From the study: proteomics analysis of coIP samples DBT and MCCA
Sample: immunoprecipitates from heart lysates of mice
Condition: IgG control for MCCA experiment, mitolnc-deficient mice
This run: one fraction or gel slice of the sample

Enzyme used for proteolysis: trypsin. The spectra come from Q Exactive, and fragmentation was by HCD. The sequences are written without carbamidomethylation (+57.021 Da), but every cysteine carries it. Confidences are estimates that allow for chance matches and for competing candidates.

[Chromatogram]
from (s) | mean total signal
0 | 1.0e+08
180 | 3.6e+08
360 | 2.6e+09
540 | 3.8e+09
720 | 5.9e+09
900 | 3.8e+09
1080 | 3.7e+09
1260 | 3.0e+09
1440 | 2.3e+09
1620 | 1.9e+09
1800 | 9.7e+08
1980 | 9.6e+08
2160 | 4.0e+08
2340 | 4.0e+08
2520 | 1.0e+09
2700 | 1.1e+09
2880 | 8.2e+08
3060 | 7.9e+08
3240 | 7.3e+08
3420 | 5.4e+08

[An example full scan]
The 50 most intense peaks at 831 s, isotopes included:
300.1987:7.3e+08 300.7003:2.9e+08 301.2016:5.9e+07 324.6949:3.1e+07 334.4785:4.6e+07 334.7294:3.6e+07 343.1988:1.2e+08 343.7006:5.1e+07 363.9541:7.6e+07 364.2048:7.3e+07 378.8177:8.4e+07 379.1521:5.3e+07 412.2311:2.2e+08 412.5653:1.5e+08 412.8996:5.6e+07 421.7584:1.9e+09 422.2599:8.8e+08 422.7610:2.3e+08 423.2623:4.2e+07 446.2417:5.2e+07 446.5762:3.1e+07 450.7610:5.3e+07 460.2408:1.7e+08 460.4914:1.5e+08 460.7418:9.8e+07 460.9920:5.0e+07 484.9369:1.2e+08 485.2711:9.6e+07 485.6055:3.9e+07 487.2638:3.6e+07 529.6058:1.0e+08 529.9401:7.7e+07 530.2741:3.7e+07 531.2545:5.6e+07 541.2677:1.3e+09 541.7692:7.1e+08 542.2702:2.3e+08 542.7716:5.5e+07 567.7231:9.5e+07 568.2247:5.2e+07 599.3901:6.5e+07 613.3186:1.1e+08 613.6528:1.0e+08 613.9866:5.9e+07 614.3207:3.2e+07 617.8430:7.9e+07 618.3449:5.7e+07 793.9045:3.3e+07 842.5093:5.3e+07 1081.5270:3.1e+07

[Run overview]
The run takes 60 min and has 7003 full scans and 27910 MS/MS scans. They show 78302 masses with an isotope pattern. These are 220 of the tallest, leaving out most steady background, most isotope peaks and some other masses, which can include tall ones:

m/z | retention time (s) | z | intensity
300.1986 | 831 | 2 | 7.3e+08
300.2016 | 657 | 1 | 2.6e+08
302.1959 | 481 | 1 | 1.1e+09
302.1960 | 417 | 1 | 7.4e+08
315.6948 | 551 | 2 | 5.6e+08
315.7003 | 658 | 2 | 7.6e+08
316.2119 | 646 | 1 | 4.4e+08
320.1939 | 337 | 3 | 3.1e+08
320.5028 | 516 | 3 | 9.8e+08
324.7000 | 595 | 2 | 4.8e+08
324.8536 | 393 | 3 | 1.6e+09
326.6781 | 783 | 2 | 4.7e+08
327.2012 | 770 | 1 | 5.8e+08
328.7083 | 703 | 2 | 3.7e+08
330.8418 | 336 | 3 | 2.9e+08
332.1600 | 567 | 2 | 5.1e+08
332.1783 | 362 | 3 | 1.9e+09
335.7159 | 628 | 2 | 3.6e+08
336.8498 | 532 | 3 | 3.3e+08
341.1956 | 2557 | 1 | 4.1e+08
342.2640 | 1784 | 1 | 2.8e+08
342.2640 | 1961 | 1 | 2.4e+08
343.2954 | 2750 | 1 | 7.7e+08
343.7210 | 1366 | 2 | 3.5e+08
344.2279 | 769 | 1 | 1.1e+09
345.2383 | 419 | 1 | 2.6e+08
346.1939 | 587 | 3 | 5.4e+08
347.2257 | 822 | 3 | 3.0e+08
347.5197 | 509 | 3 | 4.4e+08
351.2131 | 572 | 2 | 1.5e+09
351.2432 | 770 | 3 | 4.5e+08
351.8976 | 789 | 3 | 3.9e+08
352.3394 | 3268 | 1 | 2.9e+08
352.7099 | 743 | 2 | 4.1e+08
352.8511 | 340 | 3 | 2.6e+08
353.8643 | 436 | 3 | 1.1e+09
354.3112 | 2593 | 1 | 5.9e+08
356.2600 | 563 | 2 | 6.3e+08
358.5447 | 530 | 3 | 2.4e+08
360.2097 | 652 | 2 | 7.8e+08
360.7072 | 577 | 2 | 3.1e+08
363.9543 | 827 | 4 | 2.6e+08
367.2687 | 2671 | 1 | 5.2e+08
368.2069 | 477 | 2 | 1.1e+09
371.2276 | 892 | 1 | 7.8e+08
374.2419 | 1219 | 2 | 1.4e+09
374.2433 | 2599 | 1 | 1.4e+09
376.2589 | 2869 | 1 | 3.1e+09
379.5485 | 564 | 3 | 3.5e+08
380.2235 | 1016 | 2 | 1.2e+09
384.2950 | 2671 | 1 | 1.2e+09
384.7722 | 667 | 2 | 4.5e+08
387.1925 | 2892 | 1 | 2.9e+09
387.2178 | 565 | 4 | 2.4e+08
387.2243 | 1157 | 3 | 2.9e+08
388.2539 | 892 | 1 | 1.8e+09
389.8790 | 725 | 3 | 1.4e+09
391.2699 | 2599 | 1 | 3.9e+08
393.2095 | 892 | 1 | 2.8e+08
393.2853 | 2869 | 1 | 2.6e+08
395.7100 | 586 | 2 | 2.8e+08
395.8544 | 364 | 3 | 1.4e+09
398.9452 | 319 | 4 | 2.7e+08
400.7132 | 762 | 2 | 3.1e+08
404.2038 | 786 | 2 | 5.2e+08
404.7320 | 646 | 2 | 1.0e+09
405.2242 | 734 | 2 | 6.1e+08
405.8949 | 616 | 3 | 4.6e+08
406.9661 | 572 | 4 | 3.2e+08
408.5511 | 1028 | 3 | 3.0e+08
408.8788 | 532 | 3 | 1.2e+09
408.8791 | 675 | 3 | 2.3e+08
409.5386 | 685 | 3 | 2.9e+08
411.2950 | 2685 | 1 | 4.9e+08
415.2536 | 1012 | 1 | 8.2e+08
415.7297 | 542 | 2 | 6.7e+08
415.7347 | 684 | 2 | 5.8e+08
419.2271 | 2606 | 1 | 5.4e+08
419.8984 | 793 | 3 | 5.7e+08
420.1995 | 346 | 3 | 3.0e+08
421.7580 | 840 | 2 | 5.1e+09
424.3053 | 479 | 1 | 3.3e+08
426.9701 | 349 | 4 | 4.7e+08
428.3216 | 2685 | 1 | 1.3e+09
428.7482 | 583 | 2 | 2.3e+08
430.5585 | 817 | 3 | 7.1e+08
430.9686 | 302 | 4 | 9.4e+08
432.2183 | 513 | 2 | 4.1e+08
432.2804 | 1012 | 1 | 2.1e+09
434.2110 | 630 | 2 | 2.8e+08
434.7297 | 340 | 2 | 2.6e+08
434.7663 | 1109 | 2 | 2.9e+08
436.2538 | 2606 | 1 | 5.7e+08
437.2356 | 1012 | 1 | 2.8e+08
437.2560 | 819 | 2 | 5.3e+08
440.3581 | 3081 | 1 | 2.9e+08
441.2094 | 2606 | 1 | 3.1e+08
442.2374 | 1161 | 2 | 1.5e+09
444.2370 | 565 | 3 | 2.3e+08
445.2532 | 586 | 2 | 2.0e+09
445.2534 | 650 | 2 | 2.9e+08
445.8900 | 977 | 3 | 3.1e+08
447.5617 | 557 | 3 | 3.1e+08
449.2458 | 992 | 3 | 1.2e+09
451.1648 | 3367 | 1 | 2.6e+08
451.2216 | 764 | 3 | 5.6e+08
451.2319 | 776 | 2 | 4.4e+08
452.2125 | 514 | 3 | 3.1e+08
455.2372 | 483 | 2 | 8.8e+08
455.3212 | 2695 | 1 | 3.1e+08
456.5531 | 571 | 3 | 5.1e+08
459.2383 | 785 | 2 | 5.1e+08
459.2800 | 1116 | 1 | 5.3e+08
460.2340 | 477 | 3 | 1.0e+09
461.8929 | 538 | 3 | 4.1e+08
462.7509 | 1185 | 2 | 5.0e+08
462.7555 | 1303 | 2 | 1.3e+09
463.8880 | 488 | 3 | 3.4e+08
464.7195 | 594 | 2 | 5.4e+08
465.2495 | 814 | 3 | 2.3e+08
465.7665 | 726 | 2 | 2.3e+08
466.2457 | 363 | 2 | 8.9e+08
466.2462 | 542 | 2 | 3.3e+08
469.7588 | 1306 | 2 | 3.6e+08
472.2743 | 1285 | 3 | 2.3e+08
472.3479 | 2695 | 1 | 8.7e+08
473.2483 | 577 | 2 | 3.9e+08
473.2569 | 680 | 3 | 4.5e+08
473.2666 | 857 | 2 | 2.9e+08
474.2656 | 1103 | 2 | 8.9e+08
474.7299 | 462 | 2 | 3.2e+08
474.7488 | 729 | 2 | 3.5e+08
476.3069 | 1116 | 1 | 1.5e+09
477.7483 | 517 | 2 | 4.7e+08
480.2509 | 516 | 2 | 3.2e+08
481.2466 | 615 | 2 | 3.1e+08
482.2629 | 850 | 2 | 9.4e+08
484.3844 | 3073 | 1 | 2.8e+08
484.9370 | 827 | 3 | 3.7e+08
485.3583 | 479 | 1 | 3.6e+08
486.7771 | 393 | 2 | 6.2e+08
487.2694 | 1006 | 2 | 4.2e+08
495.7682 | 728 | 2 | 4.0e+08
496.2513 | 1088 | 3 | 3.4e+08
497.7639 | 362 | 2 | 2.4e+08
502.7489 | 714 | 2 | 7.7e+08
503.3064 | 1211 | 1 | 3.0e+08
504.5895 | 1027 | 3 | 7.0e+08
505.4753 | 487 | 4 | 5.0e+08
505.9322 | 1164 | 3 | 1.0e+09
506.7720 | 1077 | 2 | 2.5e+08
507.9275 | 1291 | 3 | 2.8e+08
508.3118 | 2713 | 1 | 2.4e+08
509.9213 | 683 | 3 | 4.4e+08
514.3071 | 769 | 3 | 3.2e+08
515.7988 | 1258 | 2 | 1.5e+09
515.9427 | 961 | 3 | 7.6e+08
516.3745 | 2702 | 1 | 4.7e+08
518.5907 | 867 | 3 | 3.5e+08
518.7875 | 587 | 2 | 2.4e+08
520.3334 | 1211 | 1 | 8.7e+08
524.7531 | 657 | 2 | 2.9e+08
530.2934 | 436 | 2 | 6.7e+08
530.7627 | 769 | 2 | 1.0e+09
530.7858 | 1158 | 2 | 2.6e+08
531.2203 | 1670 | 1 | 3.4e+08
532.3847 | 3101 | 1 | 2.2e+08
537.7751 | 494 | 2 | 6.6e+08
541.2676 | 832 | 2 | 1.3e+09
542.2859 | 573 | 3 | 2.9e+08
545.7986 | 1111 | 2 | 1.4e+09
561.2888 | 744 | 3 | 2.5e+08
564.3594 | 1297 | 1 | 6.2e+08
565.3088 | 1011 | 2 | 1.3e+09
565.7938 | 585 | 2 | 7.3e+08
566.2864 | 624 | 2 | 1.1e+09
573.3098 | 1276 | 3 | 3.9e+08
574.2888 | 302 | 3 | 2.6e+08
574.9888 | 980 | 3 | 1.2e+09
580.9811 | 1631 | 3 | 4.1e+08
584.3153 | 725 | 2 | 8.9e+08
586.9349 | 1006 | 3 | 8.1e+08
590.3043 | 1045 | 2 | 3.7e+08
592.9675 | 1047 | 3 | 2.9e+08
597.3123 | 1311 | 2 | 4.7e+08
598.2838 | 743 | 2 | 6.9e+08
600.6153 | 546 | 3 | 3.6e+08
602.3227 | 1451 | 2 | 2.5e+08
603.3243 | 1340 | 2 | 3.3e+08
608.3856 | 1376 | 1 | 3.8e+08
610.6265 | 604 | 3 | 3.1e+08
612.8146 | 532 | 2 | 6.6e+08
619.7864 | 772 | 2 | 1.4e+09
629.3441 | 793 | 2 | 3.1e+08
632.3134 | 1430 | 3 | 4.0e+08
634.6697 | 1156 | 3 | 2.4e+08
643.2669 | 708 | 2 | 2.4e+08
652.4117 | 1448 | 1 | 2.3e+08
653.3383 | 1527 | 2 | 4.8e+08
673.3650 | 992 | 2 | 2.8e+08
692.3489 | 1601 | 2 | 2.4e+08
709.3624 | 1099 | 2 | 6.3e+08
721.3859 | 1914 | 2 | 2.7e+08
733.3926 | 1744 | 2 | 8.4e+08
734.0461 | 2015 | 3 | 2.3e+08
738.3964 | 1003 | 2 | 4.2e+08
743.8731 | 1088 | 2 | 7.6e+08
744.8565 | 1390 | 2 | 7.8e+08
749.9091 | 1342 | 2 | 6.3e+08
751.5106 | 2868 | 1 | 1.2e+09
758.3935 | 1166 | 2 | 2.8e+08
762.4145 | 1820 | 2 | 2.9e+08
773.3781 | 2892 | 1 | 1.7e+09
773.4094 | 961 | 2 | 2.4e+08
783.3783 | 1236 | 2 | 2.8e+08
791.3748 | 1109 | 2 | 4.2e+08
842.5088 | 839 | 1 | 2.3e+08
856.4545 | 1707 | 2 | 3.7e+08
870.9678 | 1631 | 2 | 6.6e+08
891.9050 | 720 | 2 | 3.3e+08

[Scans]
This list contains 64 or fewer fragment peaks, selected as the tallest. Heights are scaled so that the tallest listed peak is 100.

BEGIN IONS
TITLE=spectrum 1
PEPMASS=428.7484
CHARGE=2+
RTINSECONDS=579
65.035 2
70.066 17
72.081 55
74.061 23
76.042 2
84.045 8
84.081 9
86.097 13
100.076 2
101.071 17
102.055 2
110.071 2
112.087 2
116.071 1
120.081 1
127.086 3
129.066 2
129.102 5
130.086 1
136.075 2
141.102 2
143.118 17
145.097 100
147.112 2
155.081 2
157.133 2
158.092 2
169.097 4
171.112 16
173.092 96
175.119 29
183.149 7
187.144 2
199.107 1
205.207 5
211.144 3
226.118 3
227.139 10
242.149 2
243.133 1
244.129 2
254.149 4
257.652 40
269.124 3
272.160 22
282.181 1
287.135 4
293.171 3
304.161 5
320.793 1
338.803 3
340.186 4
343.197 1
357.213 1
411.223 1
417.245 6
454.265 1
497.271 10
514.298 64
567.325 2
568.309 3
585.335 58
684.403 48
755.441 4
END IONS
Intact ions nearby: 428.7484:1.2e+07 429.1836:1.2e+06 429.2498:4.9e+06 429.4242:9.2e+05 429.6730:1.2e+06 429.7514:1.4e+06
Explained peaks: 145.097 a2+, 173.092 b2+, 514.298 y4+, 585.335 y5+, 72.081 immonium V, 684.403 y6+, 257.652 y4++, 175.119 y1+, 74.061 a1+, 272.160 b3+, 143.118 int. AV-CO, 70.066 immonium P, 171.112 int. AV, 86.097 immonium L/I, 497.271 y4-NH3+, 84.045 immonium E-H2O, 183.149 int. PI-CO, 417.245 y3+, 304.161 y2+, 169.097 int. AP, 287.135 y2-NH3+, 755.441 y7+, 254.149 b3-H2O+, 340.186 int. PIE, 211.144 int. PI, 293.171 y5++, 568.309 y5-NH3+, 102.055 immonium E, 112.087 immonium R-NH3, 141.102 int. AP-CO, 158.092 y1-NH3+, 155.081 b2-H2O+, 567.325 y5-H2O+, 242.149 int. AVA, 343.197 b4+, 243.133 int. IE, 411.223 int. APIE, 282.181 int. API
Candidates:
1. TAVAPIER: 99%
Protein: ADP/ATP translocase 1 (Slc25a4, P48962) (or a close relative)

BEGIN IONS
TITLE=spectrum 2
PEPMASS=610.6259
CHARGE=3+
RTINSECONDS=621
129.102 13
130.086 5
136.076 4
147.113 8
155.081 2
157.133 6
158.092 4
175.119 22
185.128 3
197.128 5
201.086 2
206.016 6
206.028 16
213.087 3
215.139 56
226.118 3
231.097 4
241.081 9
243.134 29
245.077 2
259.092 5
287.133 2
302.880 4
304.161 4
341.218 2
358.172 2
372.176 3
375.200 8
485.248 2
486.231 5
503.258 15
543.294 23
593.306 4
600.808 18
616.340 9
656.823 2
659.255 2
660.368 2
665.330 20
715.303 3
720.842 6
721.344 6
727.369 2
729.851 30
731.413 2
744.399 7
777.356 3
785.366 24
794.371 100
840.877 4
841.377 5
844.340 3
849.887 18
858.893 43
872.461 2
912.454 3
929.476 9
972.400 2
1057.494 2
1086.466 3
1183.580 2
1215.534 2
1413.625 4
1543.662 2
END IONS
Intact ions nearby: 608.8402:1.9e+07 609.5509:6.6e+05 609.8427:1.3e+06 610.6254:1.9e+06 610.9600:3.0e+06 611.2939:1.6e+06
Explained peaks: 794.371 y13++, 215.139 a2+, 858.893 y14++, 729.851 y12++, 243.134 b2+, 785.366 y13-H2O++, 543.294 y9++, 175.119 y1+, 665.330 y11++, 600.808 y10++, 849.887 y14-H2O++, 503.258 y4+, 929.476 y8+, 241.081 int. EE-H2O, 616.340 y5+, 375.200 y3+, 744.399 y6+, 721.344 y12-NH3++, 720.842 y12-H2O++, 486.231 y4-NH3+, 259.092 int. EE, 231.097 int. EE-CO, 304.161 y2+, 158.092 y1-NH3+, 912.454 y8-NH3+, 1086.466 b9+, 372.176 b3+, 727.369 y6-NH3+, 201.086 int. AE, 287.133 y2-NH3+, 872.461 y7+, 1183.580 y10-NH3+, 485.248 y4-H2O+, 245.077 int. ED, 358.172 y3-NH3+
Candidates:
1. LEEEEDRGQQLQAER: 99%
Protein: a variant or close relative of Myosin-11 (Myh11, O08638)

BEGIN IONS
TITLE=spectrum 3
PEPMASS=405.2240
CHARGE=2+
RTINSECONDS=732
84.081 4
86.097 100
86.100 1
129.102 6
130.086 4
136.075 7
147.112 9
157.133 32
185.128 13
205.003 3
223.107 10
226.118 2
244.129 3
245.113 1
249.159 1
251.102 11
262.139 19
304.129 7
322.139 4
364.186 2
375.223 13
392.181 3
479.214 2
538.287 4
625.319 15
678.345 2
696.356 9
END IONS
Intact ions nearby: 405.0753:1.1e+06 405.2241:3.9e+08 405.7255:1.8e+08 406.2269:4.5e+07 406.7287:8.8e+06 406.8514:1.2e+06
Explained peaks: 86.097 immonium L/I, 157.133 a2+, 262.139 y2+, 625.319 y5+, 375.223 y3+, 185.128 b2+, 251.102 int. SY, 223.107 int. SY-CO, 696.356 y6+, 147.112 y1+, 304.129 int. ASY-H2O, 136.075 immonium Y, 129.102 y1-H2O+, 84.081 immonium K-NH3, 130.086 y1-NH3+, 538.287 y4+, 322.139 int. ASY, 244.129 y2-H2O+, 392.181 int. YLD, 678.345 y6-H2O+, 364.186 int. SYL, 479.214 int. SYLD, 245.113 y2-NH3+
Candidates:
1. LASYLDK: 99%
Protein: Keratin, type I cytoskeletal 9 (KRT9, P35527, Homo sapiens) (or a close relative), a common contaminant

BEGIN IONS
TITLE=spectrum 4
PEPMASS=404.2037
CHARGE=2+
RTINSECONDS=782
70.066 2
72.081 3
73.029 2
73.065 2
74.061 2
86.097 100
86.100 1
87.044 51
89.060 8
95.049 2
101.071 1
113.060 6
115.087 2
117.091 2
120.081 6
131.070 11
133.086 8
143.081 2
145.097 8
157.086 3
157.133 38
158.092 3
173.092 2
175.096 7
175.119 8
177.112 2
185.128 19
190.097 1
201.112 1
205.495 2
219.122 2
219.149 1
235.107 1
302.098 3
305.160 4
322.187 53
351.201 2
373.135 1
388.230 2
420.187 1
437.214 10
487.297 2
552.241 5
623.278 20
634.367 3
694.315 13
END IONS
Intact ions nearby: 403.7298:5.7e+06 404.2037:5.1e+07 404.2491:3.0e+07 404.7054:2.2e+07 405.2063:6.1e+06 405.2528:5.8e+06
Explained peaks: 86.097 immonium L/I, 322.187 y2+, 157.133 a2+, 623.278 y5+, 185.128 b2+, 694.315 y6+, 437.214 y3+, 175.119 y1+, 120.081 immonium F, 552.241 y4+, 305.160 y2-NH3+, 302.098 int. ADD, 158.092 y1-NH3+, 115.087 int. AA-CO, 143.081 int. AA, 373.135 int. AADD, 420.187 y3-NH3+
Candidates:
1. LAADDFR: 99%
Protein: Keratin, type I cytoskeletal 10 (KRT10, P13645, Homo sapiens) (or a close relative), a common contaminant

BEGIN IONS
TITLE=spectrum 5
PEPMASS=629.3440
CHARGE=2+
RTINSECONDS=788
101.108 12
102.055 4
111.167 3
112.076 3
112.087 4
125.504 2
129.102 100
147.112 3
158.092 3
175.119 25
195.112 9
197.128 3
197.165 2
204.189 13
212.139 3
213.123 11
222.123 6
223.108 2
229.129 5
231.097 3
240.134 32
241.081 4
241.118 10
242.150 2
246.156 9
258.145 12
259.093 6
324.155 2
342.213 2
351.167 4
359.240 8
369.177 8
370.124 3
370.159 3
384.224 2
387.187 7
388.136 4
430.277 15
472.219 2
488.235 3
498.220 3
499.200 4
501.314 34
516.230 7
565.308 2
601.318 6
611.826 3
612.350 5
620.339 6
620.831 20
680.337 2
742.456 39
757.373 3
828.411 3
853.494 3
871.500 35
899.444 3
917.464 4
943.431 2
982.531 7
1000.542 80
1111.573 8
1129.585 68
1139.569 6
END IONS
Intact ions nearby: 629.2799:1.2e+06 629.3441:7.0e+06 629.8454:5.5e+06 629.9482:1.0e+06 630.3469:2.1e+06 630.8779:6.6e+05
Explained peaks: 1000.542 y9+, 1129.585 y10+, 742.456 y7+, 871.500 y8+, 501.314 y5+, 240.134 b2-H2O+, 175.119 y1+, 620.831 precursor-NH3++, 430.277 y4+, 258.145 b2+, 101.108 a1+, 241.118 b2-NH3+, 246.156 y2+, 369.177 b3-H2O+, 1111.573 y10-H2O+, 359.240 y3+, 387.187 b3+, 516.230 b4+, 982.531 y9-H2O+, 259.093 int. EE, 620.339 precursor-H2O++, 612.350 y6-NH3+, 229.129 y2-NH3+, 241.081 int. EE-H2O, 499.200 b4-NH3+, 102.055 immonium E, 388.136 int. EEE, 112.087 immonium R-NH3, 158.092 y1-NH3+, 828.411 b7+, 498.220 b4-H2O+, 370.124 int. EEE-H2O, 853.494 y8-H2O+, 899.444 b8+, 370.159 b3-NH3+, 488.235 a4+, 757.373 b6+, 231.097 int. EE-CO, 342.213 y3-NH3+, 384.224 int. LQAA, 242.150 int. LQ
Candidates:
1. KEEELQAALAR: 99%
Protein: Myosin-9 (Myh9, Q8VDD5) (or a close relative)

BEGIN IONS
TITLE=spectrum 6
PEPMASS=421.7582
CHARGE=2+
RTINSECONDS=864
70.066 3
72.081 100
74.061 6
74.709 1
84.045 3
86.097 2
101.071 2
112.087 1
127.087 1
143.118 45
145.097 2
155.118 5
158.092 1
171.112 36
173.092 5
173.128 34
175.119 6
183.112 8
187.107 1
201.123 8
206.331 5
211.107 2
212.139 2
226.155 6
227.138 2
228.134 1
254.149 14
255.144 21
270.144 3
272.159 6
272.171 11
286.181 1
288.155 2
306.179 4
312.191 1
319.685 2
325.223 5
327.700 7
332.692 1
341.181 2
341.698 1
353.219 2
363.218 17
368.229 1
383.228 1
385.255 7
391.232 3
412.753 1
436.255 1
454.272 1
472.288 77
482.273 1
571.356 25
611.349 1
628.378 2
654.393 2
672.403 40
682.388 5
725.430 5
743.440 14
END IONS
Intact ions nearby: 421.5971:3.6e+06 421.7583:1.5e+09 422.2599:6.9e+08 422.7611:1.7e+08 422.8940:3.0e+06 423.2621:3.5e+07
Explained peaks: 72.081 immonium V, 472.288 y4+, 143.118 a2+, 672.403 y6+, 171.112 b2+, 173.128 int. TV-CO, 255.144 y2-NH3+, 363.218 y7-H2O++, 254.149 b3-H2O+, 743.440 y7+, 272.171 y2+, 201.123 int. TV, 183.112 int. TV-H2O, 385.255 y3+, 327.700 y6-H2O++, 175.119 y1+, 272.159 b3+, 74.061 immonium T, 725.430 y7-H2O+, 173.092 int. AT, 70.066 immonium P, 270.144 int. TVS-H2O, 288.155 int. TVS, 353.219 b4-H2O+, 86.097 immonium L/I, 654.393 y6-H2O+, 145.097 int. AT-CO, 228.134 y4-NH3++, 454.272 y4-H2O+, 112.087 immonium R-NH3, 286.181 y5++, 412.753 precursor-H2O++, 187.107 int. VS, 368.229 y3-NH3+, 158.092 y1-NH3+
Candidates:
1. VATVSLPR: 99%
Protein: Trypsin (P00761, Sus scrofa), a common contaminant

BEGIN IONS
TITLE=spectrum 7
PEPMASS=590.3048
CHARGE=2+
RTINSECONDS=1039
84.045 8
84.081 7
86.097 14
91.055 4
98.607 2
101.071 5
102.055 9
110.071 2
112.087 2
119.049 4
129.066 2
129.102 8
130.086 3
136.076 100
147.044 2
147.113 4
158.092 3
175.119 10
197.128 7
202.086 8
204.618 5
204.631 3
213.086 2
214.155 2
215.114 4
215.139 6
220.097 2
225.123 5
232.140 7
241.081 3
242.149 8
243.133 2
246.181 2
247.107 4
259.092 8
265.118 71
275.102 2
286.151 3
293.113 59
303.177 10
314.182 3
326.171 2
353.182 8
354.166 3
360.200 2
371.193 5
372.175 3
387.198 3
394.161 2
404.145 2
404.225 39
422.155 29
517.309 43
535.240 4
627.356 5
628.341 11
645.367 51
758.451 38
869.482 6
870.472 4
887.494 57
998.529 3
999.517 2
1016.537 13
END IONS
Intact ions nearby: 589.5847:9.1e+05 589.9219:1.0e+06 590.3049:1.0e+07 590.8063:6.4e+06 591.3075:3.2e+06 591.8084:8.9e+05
Explained peaks: 136.076 immonium Y, 265.118 a2+, 293.113 b2+, 887.494 y8+, 645.367 y6+, 517.309 y5+, 404.225 y4+, 758.451 y7+, 422.155 b3+, 86.097 immonium L/I, 1016.537 y9+, 628.341 y6-NH3+, 303.177 y3+, 175.119 y1+, 102.055 immonium E, 259.092 int. EE, 84.045 immonium E-H2O, 353.182 int. ELQ-H2O, 242.149 int. LQ, 232.140 y2+, 197.128 int. IT-H2O, 869.482 y8-H2O+, 215.139 int. IT, 225.123 int. EL-H2O, 101.071 immonium Q, 627.356 y6-H2O+, 371.193 int. ELQ, 215.114 y2-NH3+, 535.240 b4+, 870.472 y8-NH3+, 998.529 y9-H2O+, 372.175 int. EEL, 354.166 int. EEL-H2O, 314.182 y6-H2O++, 387.198 y4-NH3+, 286.151 y3-NH3+, 158.092 y1-NH3+, 241.081 int. EE-H2O, 243.133 int. EL, 404.145 b3-H2O+, 275.102 b2-H2O+, 999.517 y9-NH3+, 394.161 a3+, 112.087 immonium R-NH3, 214.155 int. LQ-CO, 129.066 int. AG
Candidates:
1. YEELQITAGR: 99%
Protein: Keratin, type II cytoskeletal 1 (KRT1, P04264, Homo sapiens) (or a close relative), a common contaminant

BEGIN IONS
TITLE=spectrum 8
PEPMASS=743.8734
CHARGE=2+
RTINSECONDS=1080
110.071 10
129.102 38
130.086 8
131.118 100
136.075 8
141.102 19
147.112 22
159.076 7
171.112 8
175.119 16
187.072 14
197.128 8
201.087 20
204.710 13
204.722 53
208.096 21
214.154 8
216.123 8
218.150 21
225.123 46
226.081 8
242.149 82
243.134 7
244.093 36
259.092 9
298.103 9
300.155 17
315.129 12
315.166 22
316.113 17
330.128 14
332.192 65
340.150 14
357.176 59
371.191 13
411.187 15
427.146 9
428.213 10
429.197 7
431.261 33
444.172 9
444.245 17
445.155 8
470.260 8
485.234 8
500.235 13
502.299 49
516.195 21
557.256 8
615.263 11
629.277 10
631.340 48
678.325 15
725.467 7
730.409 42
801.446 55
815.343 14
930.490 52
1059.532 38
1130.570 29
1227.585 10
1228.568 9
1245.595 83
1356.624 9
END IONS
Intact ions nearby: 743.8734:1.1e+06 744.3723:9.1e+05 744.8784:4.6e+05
Explained peaks: 1245.595 y12+, 242.149 b2+, 332.192 y3+, 357.176 b3+, 801.446 y8+, 930.490 y9+, 502.299 y5+, 631.340 y6+, 225.123 b2-NH3+, 730.409 y7+, 1059.532 y10+, 129.102 y1-H2O+, 244.093 int. QD, 431.261 y4+, 1130.570 y11+, 315.166 y3-NH3+, 147.112 y1+, 218.150 y2+, 201.087 int. AE, 300.155 int. EAV, 316.113 int. DAE, 411.187 b4-NH3+, 678.325 y13-H2O++, 340.150 b3-NH3+, 330.128 int. AEE, 187.072 int. DA, 371.191 int. AVEA, 315.129 int. QDA, 428.213 b4+, 1227.585 y12-H2O+, 444.172 int. QDAE, 1356.624 y13-NH3+, 1228.568 y12-NH3+, 259.092 int. EE, 298.103 int. DAE-H2O, 445.155 int. DAEE, 130.086 y1-NH3+, 171.112 int. AV, 214.154 a2+, 557.256 b5+, 159.076 int. DA-CO, 429.197 int. EEAV
Candidates:
1. LQDAEEAVEAVNAK: 99%
Protein: Myosin-6 (Myh6, Q02566) (or a close relative)

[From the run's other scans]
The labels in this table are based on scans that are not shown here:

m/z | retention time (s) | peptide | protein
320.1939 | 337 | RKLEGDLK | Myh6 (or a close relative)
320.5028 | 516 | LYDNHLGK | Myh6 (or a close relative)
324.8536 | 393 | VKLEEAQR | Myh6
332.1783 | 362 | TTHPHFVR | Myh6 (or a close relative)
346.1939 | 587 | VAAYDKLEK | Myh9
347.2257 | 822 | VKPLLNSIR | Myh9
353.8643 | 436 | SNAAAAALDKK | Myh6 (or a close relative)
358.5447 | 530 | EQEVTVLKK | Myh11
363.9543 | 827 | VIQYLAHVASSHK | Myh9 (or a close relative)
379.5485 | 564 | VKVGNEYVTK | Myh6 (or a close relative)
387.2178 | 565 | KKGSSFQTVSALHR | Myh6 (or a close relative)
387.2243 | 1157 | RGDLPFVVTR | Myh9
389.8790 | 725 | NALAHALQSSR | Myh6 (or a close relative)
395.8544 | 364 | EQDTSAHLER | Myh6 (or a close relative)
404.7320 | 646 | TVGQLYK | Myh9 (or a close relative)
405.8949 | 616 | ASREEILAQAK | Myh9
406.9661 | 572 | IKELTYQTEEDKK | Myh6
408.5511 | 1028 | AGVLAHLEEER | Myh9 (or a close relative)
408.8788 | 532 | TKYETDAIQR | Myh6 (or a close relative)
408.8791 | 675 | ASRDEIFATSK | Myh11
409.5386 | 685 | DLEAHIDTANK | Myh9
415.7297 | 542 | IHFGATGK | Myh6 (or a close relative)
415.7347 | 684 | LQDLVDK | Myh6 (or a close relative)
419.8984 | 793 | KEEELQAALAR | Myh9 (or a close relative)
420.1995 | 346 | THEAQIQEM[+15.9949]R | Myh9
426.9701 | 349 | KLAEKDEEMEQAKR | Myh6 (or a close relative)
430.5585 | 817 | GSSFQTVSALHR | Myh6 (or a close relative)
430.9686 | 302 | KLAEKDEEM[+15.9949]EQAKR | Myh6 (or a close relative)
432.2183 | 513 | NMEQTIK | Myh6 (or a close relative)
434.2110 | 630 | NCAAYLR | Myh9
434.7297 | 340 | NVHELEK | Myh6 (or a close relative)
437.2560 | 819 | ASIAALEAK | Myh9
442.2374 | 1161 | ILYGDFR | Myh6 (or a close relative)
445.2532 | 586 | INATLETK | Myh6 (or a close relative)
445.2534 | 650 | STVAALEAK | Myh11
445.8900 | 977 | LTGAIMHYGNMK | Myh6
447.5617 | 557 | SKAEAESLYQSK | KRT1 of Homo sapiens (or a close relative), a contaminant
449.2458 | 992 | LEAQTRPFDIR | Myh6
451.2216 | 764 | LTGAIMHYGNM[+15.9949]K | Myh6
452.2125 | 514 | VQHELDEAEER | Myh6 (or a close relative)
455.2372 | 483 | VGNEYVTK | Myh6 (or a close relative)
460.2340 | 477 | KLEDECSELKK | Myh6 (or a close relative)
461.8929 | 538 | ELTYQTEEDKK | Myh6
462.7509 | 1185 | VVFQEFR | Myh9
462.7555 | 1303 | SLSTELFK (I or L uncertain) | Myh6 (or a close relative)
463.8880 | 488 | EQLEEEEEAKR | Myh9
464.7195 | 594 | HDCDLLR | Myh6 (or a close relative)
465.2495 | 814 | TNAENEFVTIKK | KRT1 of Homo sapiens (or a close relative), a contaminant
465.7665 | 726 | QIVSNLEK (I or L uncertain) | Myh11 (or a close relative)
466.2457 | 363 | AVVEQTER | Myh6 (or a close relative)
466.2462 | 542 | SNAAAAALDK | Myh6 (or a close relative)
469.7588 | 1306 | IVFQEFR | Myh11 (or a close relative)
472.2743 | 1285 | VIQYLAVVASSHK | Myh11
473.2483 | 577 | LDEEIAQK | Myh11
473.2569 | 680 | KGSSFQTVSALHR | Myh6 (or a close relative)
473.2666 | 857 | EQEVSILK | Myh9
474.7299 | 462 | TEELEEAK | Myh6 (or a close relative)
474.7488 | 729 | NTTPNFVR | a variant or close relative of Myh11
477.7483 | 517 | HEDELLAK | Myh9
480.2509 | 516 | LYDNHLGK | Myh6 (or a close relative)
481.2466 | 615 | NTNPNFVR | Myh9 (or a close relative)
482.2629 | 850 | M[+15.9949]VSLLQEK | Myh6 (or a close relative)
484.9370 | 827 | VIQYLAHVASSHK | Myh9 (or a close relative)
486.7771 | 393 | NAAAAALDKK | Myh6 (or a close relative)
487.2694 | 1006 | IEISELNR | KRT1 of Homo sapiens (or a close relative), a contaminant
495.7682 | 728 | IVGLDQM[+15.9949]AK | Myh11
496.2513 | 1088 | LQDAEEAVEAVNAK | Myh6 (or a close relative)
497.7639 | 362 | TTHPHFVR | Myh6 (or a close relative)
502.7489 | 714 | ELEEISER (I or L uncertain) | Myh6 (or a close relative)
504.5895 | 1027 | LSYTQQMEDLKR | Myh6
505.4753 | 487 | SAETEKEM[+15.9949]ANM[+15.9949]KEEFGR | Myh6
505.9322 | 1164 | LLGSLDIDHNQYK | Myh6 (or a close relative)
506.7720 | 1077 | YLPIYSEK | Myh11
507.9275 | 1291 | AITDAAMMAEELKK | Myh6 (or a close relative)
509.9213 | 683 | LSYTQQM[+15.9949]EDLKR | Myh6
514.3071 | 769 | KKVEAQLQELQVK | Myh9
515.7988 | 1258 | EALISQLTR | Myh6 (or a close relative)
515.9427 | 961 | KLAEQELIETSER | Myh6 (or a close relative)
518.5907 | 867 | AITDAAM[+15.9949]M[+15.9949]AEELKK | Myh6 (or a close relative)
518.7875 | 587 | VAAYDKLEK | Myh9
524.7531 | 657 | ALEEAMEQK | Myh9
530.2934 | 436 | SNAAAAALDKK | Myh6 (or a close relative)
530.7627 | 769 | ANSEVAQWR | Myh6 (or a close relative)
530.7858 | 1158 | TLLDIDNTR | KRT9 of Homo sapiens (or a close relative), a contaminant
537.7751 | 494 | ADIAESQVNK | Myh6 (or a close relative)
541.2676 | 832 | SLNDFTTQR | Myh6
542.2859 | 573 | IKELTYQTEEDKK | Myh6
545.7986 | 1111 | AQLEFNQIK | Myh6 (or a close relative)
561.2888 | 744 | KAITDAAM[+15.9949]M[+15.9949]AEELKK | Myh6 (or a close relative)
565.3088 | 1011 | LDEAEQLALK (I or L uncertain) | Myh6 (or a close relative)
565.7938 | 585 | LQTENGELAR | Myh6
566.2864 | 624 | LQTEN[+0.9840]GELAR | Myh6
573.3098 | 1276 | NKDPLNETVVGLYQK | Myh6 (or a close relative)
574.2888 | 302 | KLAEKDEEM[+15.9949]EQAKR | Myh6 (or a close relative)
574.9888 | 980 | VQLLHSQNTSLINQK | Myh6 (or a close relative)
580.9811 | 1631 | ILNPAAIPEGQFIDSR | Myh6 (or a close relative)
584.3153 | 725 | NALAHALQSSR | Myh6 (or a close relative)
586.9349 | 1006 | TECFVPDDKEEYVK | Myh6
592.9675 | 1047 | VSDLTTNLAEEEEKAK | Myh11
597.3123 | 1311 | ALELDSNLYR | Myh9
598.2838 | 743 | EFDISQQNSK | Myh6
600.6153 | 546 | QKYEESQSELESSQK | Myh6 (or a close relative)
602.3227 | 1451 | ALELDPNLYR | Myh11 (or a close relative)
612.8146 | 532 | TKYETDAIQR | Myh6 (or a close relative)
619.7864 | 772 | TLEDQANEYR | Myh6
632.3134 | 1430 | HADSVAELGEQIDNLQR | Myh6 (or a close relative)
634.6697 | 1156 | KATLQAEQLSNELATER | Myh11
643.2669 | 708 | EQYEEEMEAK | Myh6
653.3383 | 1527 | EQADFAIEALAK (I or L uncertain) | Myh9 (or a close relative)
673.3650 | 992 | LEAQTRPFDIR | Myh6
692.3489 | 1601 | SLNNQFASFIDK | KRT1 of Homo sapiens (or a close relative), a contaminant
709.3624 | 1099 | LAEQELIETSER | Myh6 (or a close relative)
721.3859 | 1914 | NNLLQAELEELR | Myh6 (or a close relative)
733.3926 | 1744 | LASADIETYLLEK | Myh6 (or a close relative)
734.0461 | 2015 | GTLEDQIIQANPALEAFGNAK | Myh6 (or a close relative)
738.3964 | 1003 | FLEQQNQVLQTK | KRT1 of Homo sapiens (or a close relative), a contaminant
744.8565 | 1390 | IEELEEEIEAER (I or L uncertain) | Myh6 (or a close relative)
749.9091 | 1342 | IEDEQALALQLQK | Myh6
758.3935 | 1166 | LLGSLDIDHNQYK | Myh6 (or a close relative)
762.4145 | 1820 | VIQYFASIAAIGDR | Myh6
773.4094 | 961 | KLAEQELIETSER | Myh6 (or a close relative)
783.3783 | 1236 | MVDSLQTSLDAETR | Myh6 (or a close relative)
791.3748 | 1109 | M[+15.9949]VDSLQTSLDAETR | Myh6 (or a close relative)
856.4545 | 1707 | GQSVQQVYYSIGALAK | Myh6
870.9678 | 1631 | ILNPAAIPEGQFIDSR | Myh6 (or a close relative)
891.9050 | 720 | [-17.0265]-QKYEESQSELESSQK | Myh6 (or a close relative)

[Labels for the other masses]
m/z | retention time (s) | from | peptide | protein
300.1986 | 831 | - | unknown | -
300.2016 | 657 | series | probably a PEG-type polymer or detergent, in a series with steps of C2H4O | -
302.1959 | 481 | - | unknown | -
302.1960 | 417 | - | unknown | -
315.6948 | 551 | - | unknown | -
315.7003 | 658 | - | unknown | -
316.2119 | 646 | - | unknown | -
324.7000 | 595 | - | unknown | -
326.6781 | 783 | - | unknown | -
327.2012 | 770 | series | probably a PEG-type polymer or detergent, in a series with steps of C2H4O | -
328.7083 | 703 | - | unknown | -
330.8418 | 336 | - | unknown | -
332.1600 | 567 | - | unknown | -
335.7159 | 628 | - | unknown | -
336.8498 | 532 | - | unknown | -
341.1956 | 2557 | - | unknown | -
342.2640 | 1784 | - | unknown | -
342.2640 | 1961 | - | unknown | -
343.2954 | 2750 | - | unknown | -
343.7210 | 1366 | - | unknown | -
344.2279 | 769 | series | probably a PEG-type polymer or detergent, in a series with steps of C2H4O | -
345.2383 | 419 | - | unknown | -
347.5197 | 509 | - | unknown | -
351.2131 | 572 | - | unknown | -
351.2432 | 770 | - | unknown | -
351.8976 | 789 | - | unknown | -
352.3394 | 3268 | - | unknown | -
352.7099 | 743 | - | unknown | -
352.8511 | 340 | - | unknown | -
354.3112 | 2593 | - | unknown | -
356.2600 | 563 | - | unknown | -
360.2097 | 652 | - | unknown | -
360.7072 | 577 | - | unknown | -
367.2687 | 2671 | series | probably a PEG-type polymer or detergent, in a series with steps of C2H4O | -
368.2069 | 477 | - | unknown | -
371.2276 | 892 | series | probably a PEG-type polymer or detergent, in a series with steps of C2H4O | -
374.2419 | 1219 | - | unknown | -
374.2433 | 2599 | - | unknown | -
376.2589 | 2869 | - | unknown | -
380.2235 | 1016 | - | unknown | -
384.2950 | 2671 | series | probably a PEG-type polymer or detergent, in a series with steps of C2H4O | -
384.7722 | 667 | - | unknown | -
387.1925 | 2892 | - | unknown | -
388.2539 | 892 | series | probably a PEG-type polymer or detergent, in a series with steps of C2H4O | -
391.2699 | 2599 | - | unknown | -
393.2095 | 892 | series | probably a PEG-type polymer or detergent, in a series with steps of C2H4O | -
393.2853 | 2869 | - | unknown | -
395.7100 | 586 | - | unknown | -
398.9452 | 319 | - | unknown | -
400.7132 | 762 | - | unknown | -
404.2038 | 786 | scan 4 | LAADDFR | KRT10 of Homo sapiens (or a close relative), a contaminant
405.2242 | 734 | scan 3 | LASYLDK | KRT9 of Homo sapiens (or a close relative), a contaminant
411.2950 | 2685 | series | probably a PEG-type polymer or detergent, in a series with steps of C2H4O | -
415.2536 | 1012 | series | probably a PEG-type polymer or detergent, in a series with steps of C2H4O | -
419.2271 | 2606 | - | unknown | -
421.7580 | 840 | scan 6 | VATVSLPR | Trypsin (P00761) of Sus scrofa, a contaminant
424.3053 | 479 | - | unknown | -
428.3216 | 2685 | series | probably a PEG-type polymer or detergent, in a series with steps of C2H4O | -
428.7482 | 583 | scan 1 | TAVAPIER | Slc25a4 (or a close relative)
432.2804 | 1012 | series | probably a PEG-type polymer or detergent, in a series with steps of C2H4O | -
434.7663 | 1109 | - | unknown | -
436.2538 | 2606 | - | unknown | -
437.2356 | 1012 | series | probably a PEG-type polymer or detergent, in a series with steps of C2H4O | -
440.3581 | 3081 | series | probably a PEG-type polymer or detergent, in a series with steps of C2H4O | -
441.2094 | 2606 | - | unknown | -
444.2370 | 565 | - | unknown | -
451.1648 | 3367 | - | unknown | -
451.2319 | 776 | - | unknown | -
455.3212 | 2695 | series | probably a PEG-type polymer or detergent, in a series with steps of C2H4O | -
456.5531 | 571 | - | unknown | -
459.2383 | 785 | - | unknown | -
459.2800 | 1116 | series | probably a PEG-type polymer or detergent, in a series with steps of C2H4O | -
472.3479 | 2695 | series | probably a PEG-type polymer or detergent, in a series with steps of C2H4O | -
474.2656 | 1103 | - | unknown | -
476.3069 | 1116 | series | probably a PEG-type polymer or detergent, in a series with steps of C2H4O | -
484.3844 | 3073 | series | probably a PEG-type polymer or detergent, in a series with steps of C2H4O | -
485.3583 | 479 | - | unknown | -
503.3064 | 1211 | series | probably a PEG-type polymer or detergent, in a series with steps of C2H4O | -
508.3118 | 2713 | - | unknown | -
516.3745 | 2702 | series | probably a PEG-type polymer or detergent, in a series with steps of C2H4O | -
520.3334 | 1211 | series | probably a PEG-type polymer or detergent, in a series with steps of C2H4O | -
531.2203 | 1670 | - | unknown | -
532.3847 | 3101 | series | probably a PEG-type polymer or detergent, in a series with steps of C2H4O | -
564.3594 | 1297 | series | probably a PEG-type polymer or detergent, in a series with steps of C2H4O | -
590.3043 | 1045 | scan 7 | YEELQITAGR | KRT1 of Homo sapiens (or a close relative), a contaminant
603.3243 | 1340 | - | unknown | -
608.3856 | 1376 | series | probably a PEG-type polymer or detergent, in a series with steps of C2H4O | -
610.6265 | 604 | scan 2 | LEEEEDRGQQLQAER | a variant or close relative of Myh11
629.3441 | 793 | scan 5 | KEEELQAALAR | Myh9 (or a close relative)
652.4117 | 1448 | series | probably a PEG-type polymer or detergent, in a series with steps of C2H4O | -
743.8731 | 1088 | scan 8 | LQDAEEAVEAVNAK | Myh6 (or a close relative)
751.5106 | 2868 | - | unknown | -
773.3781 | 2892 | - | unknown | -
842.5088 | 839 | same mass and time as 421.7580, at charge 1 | VATVSLPR | Trypsin (P00761) of Sus scrofa, a contaminant

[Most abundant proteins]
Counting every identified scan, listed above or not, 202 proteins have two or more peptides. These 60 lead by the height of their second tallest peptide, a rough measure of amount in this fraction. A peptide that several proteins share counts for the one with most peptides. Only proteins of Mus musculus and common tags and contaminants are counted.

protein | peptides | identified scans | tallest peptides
Myosin-6 (Myh6, Q02566) | 290 | 1880 | 2.0e+09 1.9e+09 1.6e+09
Myosin-9 (Myh9, Q8VDD5) | 222 | 913 | 1.0e+09 5.7e+08 5.4e+08
Keratin, type II cytoskeletal 1 (KRT1, P04264, Homo sapiens), a common contaminant | 51 | 160 | 4.5e+08 4.2e+08 4.2e+08
Myosin-11 (Myh11, O08638) | 160 | 572 | 4.0e+08 3.9e+08 3.6e+08
Keratin, type I cytoskeletal 10 (KRT10, P13645, Homo sapiens), a common contaminant | 35 | 101 | 5.2e+08 3.9e+08 3.7e+08
Keratin, type I cytoskeletal 9 (KRT9, P35527, Homo sapiens), a common contaminant | 30 | 71 | 6.1e+08 2.6e+08 1.0e+08
Keratin, type II cytoskeletal 2 epidermal (KRT2, P35908, Homo sapiens), a common contaminant | 43 | 84 | 2.0e+08 1.8e+08 1.4e+08
ADP/ATP translocase 1 (Slc25a4, P48962) | 22 | 38 | 2.3e+08 1.7e+08 7.4e+07
ATP-dependent RNA helicase A (Dhx9, O70133) | 60 | 155 | 1.5e+08 1.2e+08 1.2e+08
Albumin (ALB, P02769, Bos taurus), a common contaminant | 38 | 64 | 1.7e+08 1.2e+08 1.1e+08
Sarcoplasmic/endoplasmic reticulum calcium ATPase 2 (Atp2a2, O55143) | 44 | 108 | 8.6e+07 8.0e+07 6.2e+07
ATP synthase F(1) complex subunit alpha, mitochondrial (Atp5f1a, Q03265) | 27 | 45 | 8.3e+07 7.8e+07 6.4e+07
Collagen, type VI, alpha 3 (Col6a3, J3QQ16) | 79 | 138 | 6.5e+07 6.3e+07 4.6e+07
Trypsin (P00761, Sus scrofa), a common contaminant | 9 | 56 | 5.1e+09 6.0e+07 1.1e+07
Glycogen debranching enzyme (Agl, F8VPN4) | 78 | 131 | 6.2e+07 5.7e+07 5.6e+07
Collagen alpha-1(VI) chain (Col6a1, Q04857) | 22 | 33 | 5.2e+07 5.1e+07 4.5e+07
Myosin-10 (Myh10, Q61879) | 88 | 142 | 6.3e+07 5.0e+07 4.8e+07
Desmin (Des, P31001) | 29 | 37 | 6.0e+07 4.9e+07 4.5e+07
Collagen alpha-2(VI) chain (Col6a2, Q02788) | 22 | 35 | 4.2e+07 4.0e+07 3.5e+07
Myomesin-1 (Myom1, Q62234) | 76 | 103 | 4.0e+07 3.8e+07 3.7e+07
Keratin, type II cytoskeletal 5 (KRT5, P13647, Homo sapiens), a common contaminant | 23 | 35 | 4.4e+07 3.3e+07 3.0e+07
Spectrin beta chain, non-erythrocytic 1 (Sptbn1, Q62261) | 68 | 78 | 4.7e+07 3.2e+07 2.7e+07
Keratin, type I cytoskeletal 14 (KRT14, P02533, Homo sapiens), a common contaminant | 23 | 32 | 3.6e+07 3.2e+07 2.7e+07
Titin (Ttn, A2ASS6) | 442 | 486 | 3.2e+07 3.1e+07 2.3e+07
Nidogen-1 (Nid1, P10493) | 28 | 42 | 3.6e+07 3.0e+07 2.5e+07
Actin, aortic smooth muscle (Acta2, P62737) (or a close relative) | 14 | 22 | 4.3e+07 3.0e+07 2.7e+07
Myosin-binding protein C, cardiac-type (Mybpc3, O70468) | 49 | 72 | 3.2e+07 2.8e+07 2.7e+07
Myomesin 2 (Myom2, Q14BI5) | 62 | 85 | 3.5e+07 2.6e+07 2.5e+07
Laminin subunit beta-2 (Lamb2, Q61292) | 46 | 56 | 3.1e+07 2.6e+07 2.0e+07
Vinculin (Vcl, Q64727) | 44 | 57 | 2.8e+07 2.5e+07 1.9e+07
Glycogen phosphorylase, muscle form (Pygm, Q9WUB3) | 26 | 32 | 3.4e+07 2.3e+07 1.8e+07
Immunoglobulin heavy constant gamma 2A (Ighg2a, P01865) (or a close relative) | 7 | 12 | 3.2e+07 2.3e+07 5.4e+06
Laminin subunit gamma-1 (Lamc1, P02468) | 32 | 39 | 3.1e+07 2.2e+07 1.5e+07
ATP synthase F(1) complex catalytic subunit beta, mitochondrial (Atp5f1b, P56480) | 17 | 30 | 2.6e+07 2.2e+07 2.1e+07
Trifunctional enzyme subunit alpha, mitochondrial (Hadha, Q8BMS1) | 21 | 28 | 2.1e+07 2.1e+07 2.1e+07
Glyceraldehyde-3-phosphate dehydrogenase (Gapdh, P16858) | 7 | 10 | 2.4e+07 2.1e+07 1.1e+07
Alpha-actinin-2 (Actn2, Q9JI91) | 32 | 40 | 5.4e+07 1.7e+07 1.5e+07
Isocitrate dehydrogenase [NADP], mitochondrial (Idh2, P54071) | 17 | 21 | 3.9e+07 1.7e+07 9.8e+06
Nebulette (Nebl, B7ZCI2) | 35 | 46 | 1.9e+07 1.6e+07 1.5e+07
3-ketoacyl-CoA thiolase, mitochondrial (Acaa2, Q8BWT1) | 14 | 18 | 2.1e+07 1.6e+07 1.2e+07
Solute carrier family 25 member 3 (Slc25a3, Q8VEM8) | 8 | 9 | 1.7e+07 1.6e+07 9.0e+06
Sarcalumenin (Srl, Q7TQ48) | 9 | 16 | 2.0e+07 1.5e+07 8.3e+06
Hemoglobin subunit alpha (Hba, P01942) | 6 | 7 | 1.8e+07 1.5e+07 7.7e+06
Heterogeneous nuclear ribonucleoprotein U (Hnrnpu, Q8VEK3) | 13 | 13 | 2.0e+07 1.4e+07 1.4e+07
Myosin-14 (Myh14, Q6URW6) | 66 | 87 | 1.3e+07 1.3e+07 1.3e+07
Laminin subunit beta-1 (Lamb1, P02469) | 35 | 40 | 1.3e+07 1.3e+07 8.9e+06
Basement membrane-specific heparan sulfate proteoglycan core protein (Hspg2, Q05793) | 29 | 31 | 2.1e+07 1.3e+07 7.1e+06
Medium-chain specific acyl-CoA dehydrogenase, mitochondrial (Acadm, P45952) | 8 | 9 | 1.2e+07 1.1e+07 7.8e+06
LIM and calponin homology domains-containing protein 1 (Limch1, Q3UH68) | 18 | 18 | 1.0e+07 9.8e+06 9.4e+06
Ubiquitin-ribosomal protein eS31 fusion protein (Rps27a, P62983) (or a close relative) | 3 | 4 | 1.6e+07 9.8e+06 7.3e+06
Glycogen phosphorylase, brain form (Pygb, Q8CI94) | 15 | 16 | 1.0e+07 9.6e+06 9.3e+06
Myosin-7B (Myh7b, A2AQP0) | 6 | 8 | 2.8e+07 9.4e+06 9.1e+06
Keratin, type I cytoskeletal 16 (KRT16, P08779, Homo sapiens), a common contaminant | 7 | 7 | 3.2e+07 9.3e+06 5.3e+06
von Willebrand factor A domain-containing protein 8 (Vwa8, Q8CC88) | 25 | 28 | 3.8e+07 8.5e+06 8.3e+06
Unconventional myosin-Ic (Myo1c, Q9WTI7) | 24 | 25 | 9.1e+06 8.2e+06 6.8e+06
Immunoglobulin heavy constant gamma 2B (Ighg2b, P01867) | 4 | 5 | 1.3e+07 8.2e+06 5.4e+06
Spectrin alpha chain, non-erythrocytic 1 (Sptan1, P16546) | 39 | 42 | 9.1e+06 7.9e+06 6.4e+06
ATP synthase F(1) complex subunit gamma, mitochondrial (Atp5f1c, Q91VR2) | 6 | 6 | 9.8e+06 7.8e+06 5.4e+06
Stress-70 protein, mitochondrial (Hspa9, P38647) | 13 | 16 | 7.6e+06 7.6e+06 7.4e+06
Vimentin (Vim, P20152) | 12 | 12 | 7.7e+06 6.7e+06 4.7e+06